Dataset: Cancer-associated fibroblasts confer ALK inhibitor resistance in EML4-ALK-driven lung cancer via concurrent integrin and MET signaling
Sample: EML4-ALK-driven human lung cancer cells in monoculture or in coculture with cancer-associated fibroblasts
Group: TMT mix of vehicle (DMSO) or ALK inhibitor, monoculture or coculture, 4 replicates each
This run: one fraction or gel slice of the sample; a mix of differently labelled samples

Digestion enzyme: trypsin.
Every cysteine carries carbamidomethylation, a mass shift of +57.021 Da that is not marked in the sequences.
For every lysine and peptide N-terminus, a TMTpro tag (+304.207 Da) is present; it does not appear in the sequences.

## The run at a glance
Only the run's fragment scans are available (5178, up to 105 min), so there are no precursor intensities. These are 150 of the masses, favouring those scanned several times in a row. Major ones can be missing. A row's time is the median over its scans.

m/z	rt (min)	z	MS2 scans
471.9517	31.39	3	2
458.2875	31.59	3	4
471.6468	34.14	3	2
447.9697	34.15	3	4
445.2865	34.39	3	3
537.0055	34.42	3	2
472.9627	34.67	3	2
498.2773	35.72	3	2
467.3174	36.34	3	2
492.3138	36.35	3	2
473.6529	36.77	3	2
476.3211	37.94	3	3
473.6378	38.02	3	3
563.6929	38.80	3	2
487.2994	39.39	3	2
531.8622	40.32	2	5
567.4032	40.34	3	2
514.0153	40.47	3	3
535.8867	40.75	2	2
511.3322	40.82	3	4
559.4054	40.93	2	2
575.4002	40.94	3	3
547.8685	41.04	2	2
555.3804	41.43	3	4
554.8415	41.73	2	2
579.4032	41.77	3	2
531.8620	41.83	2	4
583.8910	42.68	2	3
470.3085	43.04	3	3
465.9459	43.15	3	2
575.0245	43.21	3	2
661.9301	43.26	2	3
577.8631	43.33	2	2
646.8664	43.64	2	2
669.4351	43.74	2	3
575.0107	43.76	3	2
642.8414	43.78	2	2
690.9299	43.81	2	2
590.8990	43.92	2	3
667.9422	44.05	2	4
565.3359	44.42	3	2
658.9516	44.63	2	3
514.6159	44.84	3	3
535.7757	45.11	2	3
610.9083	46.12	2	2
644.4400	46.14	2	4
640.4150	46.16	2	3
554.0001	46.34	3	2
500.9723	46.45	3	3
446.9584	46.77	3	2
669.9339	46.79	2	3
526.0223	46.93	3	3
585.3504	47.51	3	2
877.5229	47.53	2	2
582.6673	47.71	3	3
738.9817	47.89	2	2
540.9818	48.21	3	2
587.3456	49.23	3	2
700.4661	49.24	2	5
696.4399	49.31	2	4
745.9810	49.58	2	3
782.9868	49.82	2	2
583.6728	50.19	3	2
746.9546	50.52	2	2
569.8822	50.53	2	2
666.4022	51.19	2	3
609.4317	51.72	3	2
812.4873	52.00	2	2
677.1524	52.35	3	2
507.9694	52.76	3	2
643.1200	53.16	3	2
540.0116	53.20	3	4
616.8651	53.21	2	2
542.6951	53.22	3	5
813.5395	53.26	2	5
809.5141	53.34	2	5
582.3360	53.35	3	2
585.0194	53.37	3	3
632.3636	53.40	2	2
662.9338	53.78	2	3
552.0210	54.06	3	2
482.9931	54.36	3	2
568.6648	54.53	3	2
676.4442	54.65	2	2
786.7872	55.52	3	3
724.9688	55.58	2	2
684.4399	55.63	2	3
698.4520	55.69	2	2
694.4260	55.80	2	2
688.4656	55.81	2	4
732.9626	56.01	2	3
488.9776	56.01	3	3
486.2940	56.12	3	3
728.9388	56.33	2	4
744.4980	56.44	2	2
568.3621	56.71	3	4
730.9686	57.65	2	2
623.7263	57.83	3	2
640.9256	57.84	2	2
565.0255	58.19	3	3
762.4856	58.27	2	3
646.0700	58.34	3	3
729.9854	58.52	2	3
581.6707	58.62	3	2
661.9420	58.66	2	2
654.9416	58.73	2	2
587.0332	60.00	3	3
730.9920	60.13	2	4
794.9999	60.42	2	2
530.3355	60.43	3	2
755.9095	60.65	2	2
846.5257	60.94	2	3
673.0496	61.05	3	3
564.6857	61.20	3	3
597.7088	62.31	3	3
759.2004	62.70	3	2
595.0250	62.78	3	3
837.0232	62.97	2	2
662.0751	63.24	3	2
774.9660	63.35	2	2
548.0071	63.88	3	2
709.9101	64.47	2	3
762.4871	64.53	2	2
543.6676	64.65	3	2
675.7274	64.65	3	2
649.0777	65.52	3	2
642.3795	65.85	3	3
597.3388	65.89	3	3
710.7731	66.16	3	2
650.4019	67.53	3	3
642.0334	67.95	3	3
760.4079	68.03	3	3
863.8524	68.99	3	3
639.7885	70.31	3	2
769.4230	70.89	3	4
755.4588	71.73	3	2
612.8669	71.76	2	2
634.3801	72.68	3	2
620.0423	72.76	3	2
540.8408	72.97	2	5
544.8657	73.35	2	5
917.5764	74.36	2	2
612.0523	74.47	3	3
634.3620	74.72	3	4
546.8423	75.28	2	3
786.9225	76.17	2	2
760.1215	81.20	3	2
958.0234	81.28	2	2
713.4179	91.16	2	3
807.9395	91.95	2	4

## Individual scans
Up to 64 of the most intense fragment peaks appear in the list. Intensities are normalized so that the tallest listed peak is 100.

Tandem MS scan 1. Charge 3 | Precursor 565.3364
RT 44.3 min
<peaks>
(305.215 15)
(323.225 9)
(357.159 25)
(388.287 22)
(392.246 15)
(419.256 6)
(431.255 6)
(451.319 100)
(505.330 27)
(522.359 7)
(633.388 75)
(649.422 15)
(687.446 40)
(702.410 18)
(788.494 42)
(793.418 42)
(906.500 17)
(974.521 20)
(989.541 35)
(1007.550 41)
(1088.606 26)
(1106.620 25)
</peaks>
Proposed peptides:
#1 SIQCLTVHK - 99%
Ion assignments: whole tag (305.215); b1 (392.246); y1 (451.319); b2 (505.330); b3 (633.388); y3 (687.446); y4 (788.494); b4 (793.418); b5 (906.500); b6-18 (989.541); b6 (1007.550); b7-18 (1088.606); b7 (1106.620)

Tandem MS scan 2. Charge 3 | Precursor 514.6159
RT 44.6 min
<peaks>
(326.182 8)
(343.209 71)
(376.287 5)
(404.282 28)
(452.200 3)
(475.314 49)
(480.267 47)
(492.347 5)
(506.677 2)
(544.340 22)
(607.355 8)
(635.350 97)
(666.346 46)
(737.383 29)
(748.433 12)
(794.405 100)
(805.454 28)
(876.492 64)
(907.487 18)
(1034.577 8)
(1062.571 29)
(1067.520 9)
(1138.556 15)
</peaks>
Proposed peptides:
#1 VACIGAWHPAR - 99%
Ion assignments: y3-17 (326.182); y3 (343.209); a1 (376.287); b1 (404.282); int. GAWH (452.200); y4 (480.267); a3 (607.355); b3 (635.350); y5 (666.346); y6 (737.383); b4 (748.433); y7 (794.405); b5 (805.454); b6 (876.492); y8 (907.487); a7 (1034.577); b7 (1062.571); y9 (1067.520); y10 (1138.556)

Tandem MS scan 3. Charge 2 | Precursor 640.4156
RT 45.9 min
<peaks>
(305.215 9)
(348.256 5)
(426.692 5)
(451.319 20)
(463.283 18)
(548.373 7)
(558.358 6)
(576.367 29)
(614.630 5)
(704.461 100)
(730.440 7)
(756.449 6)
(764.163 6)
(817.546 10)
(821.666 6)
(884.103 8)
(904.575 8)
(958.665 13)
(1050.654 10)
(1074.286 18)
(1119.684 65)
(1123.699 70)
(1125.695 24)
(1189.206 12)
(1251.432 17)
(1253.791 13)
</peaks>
Proposed peptides:
#1 ASLPGVK - 98%
Ion assignments: whole tag (305.215); a1 (348.256); y1 (451.319); b2 (463.283); a3 (548.373); b3-18 (558.358); b3 (576.367); y4 (704.461); b5 (730.440); y5 (817.546); y6 (904.575)

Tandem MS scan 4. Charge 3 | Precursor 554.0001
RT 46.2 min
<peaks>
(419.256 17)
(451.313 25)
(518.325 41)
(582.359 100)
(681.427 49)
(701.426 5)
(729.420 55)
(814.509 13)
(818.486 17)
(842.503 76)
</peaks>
Proposed peptides:
#1 NVPNLHVMK - 99%
Ion assignments: b1 (419.256); b2 (518.325); y2 (582.359); y3 (681.427); a4 (701.426); b4 (729.420); a5 (814.509); y4 (818.486); b5 (842.503)

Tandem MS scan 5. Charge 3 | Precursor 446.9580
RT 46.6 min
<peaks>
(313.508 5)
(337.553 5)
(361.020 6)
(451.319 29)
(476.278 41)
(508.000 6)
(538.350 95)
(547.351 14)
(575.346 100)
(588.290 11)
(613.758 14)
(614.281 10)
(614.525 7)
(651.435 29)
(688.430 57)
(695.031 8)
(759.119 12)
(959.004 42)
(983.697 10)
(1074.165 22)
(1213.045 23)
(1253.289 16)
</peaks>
Proposed peptides:
#1 NGVILSK - 98%
Ion assignments: y1 (451.319); b2 (476.278); y2 (538.350); a3 (547.351); b3 (575.346); y3 (651.435); b4 (688.430)

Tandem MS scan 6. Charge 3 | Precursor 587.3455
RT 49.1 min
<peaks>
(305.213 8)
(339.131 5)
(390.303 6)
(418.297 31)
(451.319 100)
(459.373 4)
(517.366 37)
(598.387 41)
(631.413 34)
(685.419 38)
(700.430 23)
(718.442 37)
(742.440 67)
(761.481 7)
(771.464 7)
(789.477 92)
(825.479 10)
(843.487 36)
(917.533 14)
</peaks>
Proposed peptides:
#1 IVNSAQTGSFK - 99%
Ion assignments: whole tag (305.213); a1 (390.303); b1 (418.297); y1 (451.319); b2 (517.366); y2 (598.387); b3 (631.413); y3 (685.419); b4-18 (700.430); b4 (718.442); y4 (742.440); a5 (761.481); b5-18 (771.464); b5 (789.477); y5-18 (825.479); y5 (843.487); b6 (917.533)

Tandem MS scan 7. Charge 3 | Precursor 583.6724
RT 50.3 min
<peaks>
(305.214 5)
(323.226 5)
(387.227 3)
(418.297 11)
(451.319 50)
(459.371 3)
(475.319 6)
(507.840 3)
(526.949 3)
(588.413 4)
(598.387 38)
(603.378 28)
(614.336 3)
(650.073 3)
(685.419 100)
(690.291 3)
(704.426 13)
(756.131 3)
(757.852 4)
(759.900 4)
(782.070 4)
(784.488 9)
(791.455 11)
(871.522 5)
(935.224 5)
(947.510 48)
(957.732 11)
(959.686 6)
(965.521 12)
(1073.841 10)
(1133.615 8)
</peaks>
Proposed peptides:
#1 IGQTSSSVSFK - 99%
Ion assignments: whole tag (305.214); b1 (418.297); y1 (451.319); b2 (475.319); y2 (598.387); b3 (603.378); y3 (685.419); b4 (704.426); y4 (784.488); b5 (791.455); y5 (871.522); b7-18 (947.510); b7 (965.521); b9-18 (1133.615)

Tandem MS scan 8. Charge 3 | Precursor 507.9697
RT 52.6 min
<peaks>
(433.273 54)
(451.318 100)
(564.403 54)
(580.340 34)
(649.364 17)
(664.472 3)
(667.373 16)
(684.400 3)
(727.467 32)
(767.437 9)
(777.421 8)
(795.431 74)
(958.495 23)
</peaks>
Proposed peptides:
#1 QFSQYIK - 99%
Ion assignments: b1 (433.273); y1 (451.318); y2 (564.403); b2 (580.340); b3-18 (649.364); b3 (667.373); y3 (727.467); a4 (767.437); b4-18 (777.421); b4 (795.431); b5 (958.495)

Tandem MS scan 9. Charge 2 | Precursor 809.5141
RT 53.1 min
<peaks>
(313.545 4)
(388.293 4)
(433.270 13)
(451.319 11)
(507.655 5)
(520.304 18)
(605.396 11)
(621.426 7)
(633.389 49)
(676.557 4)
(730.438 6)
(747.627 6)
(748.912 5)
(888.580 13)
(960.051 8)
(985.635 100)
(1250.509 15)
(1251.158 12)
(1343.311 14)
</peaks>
Proposed peptides:
#1 QSLPPGLAVK - 99%
Ion assignments: b1 (433.270); y1 (451.319); b2 (520.304); a3 (605.396); y3 (621.426); b3 (633.389); b4 (730.438); y6 (888.580); y7 (985.635)

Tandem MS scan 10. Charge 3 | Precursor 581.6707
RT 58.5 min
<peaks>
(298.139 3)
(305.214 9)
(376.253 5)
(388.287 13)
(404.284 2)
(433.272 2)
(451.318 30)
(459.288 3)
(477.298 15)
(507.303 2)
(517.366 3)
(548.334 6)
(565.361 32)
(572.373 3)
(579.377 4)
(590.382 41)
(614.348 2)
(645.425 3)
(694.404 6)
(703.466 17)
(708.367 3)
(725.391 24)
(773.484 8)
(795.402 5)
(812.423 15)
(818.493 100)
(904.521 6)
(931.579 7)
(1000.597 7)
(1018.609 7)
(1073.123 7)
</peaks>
Proposed peptides:
#1 ATILDLSCNK - 99%
Ion assignments: whole tag (305.214); b1 (376.253); y1 (451.318); b2-18 (459.288); b2 (477.298); y2-17 (548.334); y2 (565.361); b3-18 (572.373); b3 (590.382); b4 (703.466); y3-17 (708.367); y3 (725.391); y4-17 (795.402); y4 (812.423); b5 (818.493); b6 (931.579); b7-18 (1000.597); b7 (1018.609)

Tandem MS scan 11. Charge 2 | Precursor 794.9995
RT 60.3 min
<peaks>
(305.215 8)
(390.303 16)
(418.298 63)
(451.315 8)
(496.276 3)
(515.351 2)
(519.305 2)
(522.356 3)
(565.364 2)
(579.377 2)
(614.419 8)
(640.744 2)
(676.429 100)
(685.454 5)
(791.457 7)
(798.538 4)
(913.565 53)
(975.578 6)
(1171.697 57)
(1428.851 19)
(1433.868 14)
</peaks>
Proposed peptides:
#1 LPVALDPGAK - 99%
Ion assignments: whole tag (305.215); a1 (390.303); b1 (418.298); y1 (451.315); int. PVALD (496.276); b2 (515.351); y2 (522.356); y3 (579.377); b3 (614.419); y4 (676.429); b4 (685.454); y5 (791.457); b5 (798.538); b6 (913.565); y7 (975.578); y9 (1171.697)

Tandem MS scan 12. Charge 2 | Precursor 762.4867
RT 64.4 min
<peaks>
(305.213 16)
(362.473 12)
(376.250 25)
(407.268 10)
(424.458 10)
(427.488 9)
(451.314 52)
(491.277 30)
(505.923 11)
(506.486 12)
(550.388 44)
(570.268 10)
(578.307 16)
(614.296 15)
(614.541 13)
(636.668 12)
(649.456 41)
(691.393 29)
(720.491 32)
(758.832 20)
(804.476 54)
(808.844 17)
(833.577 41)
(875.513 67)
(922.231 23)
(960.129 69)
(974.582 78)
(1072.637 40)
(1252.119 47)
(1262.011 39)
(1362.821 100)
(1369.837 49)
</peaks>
Proposed peptides:
#1 ADSLLAVVK - 99%
Ion assignments: whole tag (305.213); b1 (376.250); y1 (451.314); b2 (491.277); y2 (550.388); b3 (578.307); y3 (649.456); b4 (691.393); y4 (720.491); b5 (804.476); y5 (833.577); b6 (875.513); b7 (974.582)

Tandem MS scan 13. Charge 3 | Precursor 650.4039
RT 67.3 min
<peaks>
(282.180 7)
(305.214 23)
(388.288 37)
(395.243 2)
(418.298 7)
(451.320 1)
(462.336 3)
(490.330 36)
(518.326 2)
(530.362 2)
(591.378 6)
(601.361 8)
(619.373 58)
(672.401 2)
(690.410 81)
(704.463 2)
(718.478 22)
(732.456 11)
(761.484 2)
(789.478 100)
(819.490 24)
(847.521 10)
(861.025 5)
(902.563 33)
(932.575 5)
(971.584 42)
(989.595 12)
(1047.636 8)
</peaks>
Proposed peptides:
#1 LGGSAVISLEGKPL - 99%
Ion assignments: whole tag (305.214); b1 (418.298); int. GK-28 (462.336); int. GK (490.330); int. KP (530.362); a4 (591.378); b4-18 (601.361); b4 (619.373); b5-18 (672.401); b5 (690.410); y4 (718.478); int. LEGK (732.456); a6 (761.484); b6 (789.478); y5 (847.521); b12^2+ (861.025); b7 (902.563); b8-18 (971.584); b8 (989.595); y7 (1047.636)

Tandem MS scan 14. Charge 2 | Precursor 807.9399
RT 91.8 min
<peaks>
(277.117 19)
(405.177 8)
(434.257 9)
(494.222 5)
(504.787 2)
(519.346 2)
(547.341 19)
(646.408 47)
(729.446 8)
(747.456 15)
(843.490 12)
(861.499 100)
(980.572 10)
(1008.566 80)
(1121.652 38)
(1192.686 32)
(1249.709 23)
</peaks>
Proposed peptides:
#1 EIVTNFLAGFEA - 99%
Ion assignments: int. FE (277.117); y4-18 (405.177); b1 (434.257); y5 (494.222); a2 (519.346); b2 (547.341); b3 (646.408); b4-18 (729.446); b4 (747.456); b5-18 (843.490); b5 (861.499); a6 (980.572); b6 (1008.566); b7 (1121.652); b8 (1192.686); b9 (1249.709)

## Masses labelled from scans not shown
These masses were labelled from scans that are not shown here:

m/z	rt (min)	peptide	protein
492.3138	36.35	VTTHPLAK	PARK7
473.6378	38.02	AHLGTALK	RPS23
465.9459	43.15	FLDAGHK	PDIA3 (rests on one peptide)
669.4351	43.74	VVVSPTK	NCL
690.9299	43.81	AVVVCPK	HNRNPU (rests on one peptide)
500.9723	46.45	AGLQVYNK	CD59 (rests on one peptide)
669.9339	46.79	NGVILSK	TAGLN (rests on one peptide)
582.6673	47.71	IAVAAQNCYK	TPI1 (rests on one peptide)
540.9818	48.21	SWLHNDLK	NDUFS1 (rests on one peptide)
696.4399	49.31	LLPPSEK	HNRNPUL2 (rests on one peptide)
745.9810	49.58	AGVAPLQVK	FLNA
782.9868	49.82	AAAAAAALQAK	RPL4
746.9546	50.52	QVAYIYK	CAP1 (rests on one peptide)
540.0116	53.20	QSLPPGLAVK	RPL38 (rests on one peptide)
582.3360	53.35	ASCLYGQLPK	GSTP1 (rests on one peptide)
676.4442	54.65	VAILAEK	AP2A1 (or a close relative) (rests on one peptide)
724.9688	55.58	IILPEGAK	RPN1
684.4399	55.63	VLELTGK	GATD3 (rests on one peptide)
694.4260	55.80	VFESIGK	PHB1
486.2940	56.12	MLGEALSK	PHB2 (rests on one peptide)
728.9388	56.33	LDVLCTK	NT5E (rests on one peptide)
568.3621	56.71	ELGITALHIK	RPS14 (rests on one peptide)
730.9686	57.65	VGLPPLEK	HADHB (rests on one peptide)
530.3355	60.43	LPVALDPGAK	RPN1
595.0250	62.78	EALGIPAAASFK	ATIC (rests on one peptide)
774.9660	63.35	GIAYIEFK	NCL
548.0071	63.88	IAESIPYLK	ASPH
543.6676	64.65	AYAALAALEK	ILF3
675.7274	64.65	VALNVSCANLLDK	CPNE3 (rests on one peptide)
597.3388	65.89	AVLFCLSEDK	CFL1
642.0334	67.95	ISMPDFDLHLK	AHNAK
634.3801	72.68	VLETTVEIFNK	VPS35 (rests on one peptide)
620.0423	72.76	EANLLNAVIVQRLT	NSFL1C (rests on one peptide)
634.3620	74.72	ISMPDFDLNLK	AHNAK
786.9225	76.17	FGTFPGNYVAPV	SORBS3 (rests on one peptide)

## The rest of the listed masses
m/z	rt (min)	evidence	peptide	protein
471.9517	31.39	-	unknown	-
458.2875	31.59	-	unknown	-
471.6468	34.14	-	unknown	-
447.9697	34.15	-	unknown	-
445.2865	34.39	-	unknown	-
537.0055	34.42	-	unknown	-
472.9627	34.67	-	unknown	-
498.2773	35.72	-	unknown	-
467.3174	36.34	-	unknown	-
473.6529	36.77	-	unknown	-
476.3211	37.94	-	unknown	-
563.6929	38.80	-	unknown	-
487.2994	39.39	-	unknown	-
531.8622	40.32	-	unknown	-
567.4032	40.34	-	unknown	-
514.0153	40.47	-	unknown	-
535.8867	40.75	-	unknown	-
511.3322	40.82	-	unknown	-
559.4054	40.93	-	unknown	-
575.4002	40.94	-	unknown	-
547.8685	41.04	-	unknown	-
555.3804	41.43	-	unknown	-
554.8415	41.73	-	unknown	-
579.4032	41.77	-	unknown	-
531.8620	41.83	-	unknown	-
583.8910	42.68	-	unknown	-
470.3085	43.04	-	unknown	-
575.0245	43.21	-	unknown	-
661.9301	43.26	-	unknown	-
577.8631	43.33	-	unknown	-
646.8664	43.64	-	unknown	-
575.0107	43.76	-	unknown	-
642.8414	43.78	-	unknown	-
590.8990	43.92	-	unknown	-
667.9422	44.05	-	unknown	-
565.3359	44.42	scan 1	SIQCLTVHK	WDR1
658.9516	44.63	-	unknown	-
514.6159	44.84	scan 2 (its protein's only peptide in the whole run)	VACIGAWHPAR	RPL3 (or a close relative) (rests on one peptide)
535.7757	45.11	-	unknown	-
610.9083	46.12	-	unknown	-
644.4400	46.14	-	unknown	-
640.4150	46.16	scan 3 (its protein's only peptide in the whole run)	ASLPGVK	EEF1B2 (rests on one peptide)
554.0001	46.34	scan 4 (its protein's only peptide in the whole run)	NVPNLHVMK	RPS10P5 (or a close relative) (rests on one peptide)
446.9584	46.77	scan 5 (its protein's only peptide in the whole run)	NGVILSK	TAGLN (rests on one peptide)
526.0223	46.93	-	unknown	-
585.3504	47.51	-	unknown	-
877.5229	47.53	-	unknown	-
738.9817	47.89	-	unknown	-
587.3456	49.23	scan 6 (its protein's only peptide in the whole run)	IVNSAQTGSFK	ATP5MG (rests on one peptide)
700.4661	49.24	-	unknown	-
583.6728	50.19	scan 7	IGQTSSSVSFK	ITGA2
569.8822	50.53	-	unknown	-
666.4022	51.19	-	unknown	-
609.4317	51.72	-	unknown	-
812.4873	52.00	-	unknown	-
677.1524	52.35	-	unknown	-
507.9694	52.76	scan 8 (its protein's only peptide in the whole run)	QFSQYIK	RPL5 (rests on one peptide)
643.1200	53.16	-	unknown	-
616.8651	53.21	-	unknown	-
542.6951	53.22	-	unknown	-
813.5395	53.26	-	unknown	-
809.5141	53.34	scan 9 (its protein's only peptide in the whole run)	QSLPPGLAVK	RPL38 (rests on one peptide)
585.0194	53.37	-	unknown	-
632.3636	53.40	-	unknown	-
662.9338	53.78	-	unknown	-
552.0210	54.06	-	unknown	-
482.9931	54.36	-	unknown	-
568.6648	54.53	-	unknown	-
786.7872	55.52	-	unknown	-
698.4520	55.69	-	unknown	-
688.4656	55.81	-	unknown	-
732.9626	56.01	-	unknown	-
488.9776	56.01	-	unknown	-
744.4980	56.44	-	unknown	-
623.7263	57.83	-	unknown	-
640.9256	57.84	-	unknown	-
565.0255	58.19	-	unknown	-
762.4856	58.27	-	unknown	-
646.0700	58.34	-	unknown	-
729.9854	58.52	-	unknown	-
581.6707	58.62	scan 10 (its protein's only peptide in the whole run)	ATILDLSCNK	LRRC59 (rests on one peptide)
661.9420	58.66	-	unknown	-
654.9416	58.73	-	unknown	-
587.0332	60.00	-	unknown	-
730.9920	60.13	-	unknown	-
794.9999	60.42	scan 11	LPVALDPGAK	RPN1
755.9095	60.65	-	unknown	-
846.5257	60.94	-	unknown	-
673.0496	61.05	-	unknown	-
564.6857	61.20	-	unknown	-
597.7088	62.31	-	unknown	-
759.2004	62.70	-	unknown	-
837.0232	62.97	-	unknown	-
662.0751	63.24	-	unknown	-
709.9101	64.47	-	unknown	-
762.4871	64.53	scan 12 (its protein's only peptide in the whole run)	ADSLLAVVK	SAFB2 (or a close relative) (rests on one peptide)
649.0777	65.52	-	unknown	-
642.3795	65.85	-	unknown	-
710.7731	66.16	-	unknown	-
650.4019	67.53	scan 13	LGGSAVISLEGKPL	CFL1
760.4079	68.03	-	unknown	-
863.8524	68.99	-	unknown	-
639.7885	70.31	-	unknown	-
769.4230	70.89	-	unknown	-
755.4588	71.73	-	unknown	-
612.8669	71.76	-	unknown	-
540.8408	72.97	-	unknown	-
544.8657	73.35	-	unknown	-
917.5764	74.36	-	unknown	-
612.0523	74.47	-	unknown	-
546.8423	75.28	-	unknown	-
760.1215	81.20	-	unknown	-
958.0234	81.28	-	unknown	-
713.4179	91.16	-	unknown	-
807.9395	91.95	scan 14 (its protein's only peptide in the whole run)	EIVTNFLAGFEA	ATP5F1A (rests on one peptide)

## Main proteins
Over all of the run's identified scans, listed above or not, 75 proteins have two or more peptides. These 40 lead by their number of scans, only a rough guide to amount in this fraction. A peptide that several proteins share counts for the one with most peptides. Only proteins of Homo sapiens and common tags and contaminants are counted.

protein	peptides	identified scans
Filamin-A (FLNA, P21333)	5	16
Neuroblast differentiation-associated protein AHNAK (AHNAK, Q09666)	4	10
Plectin (PLEC, Q15149)	6	8
Nucleolin (NCL, P19338)	3	8
Interleukin enhancer-binding factor 3 (ILF3, Q12906)	2	8
Talin-1 (TLN1, Q9Y490)	5	7
Integrin alpha-2 (ITGA2, P17301)	3	7
Cofilin-1 (CFL1, P23528)	2	7
Dolichyl-diphosphooligosaccharide--protein glycosyltransferase subunit 1 (RPN1, P04843)	2	7
Leucine-rich PPR motif-containing protein, mitochondrial (LRPPRC, P42704)	5	6
WD repeat-containing protein 1 (WDR1, O75083)	3	6
eIF5-mimic protein 2 (BZW1, Q7L1Q6)	3	6
Large ribosomal subunit protein uL4 (RPL4, P36578)	3	6
Filamin-C (FLNC, Q14315)	3	5
Clathrin heavy chain 1 (CLTC, Q00610)	3	5
Aspartyl/asparaginyl beta-hydroxylase (ASPH, Q12797)	2	5
Small ribosomal subunit protein uS12 (RPS23, P62266)	2	5
Ras GTPase-activating-like protein IQGAP1 (IQGAP1, P46940)	4	4
AP-1 complex subunit beta-1 (AP1B1, Q10567)	4	4
Collagen alpha-3(VI) chain (COL6A3, P12111)	2	4
Heat shock protein HSP 90-alpha (HSP90AA1, P07900)	2	4
Fructose-bisphosphate aldolase A (ALDOA, P04075)	2	4
Prohibitin 1 (PHB1, P35232)	2	4
Alcohol dehydrogenase class-3 (ADH5, P11766)	2	4
Parkinson disease protein 7 (PARK7, Q99497)	2	4
X-ray repair cross-complementing protein 6 (XRCC6, P12956)	3	3
Mitochondrial inner membrane m-AAA protease component AFG3L2 (AFG3L2, Q9Y4W6)	3	3
Microtubule-actin cross-linking factor 1, isoforms 1/2/3/4/5 (MACF1, Q9UPN3)	3	3
Non-selective voltage-gated ion channel VDAC1 (VDAC1, P21796)	2	3
Cytoplasmic dynein 1 heavy chain 1 (DYNC1H1, Q14204)	2	3
Protein kinase C alpha type (PRKCA, P17252)	2	3
Band 4.1-like protein 3 (EPB41L3, Q9Y2J2)	2	3
Kinesin-1 heavy chain (KIF5B, P33176) (or a close relative)	2	3
Prolow-density lipoprotein receptor-related protein 1 (LRP1, Q07954)	2	3
BOS complex subunit NOMO1 (NOMO1, Q15155) (or a close relative)	2	3
Golgi-specific brefeldin A-resistance guanine nucleotide exchange factor 1 (GBF1, Q92538)	2	3
Myosin-9 (MYH9, P35579) (or a close relative)	2	3
Regulator of nonsense transcripts 1 (UPF1, Q92900)	2	3
Aminoacyl tRNA synthase complex-interacting multifunctional protein 1 (AIMP1, Q12904)	2	3
Annexin A5 (ANXA5, P08758)	2	3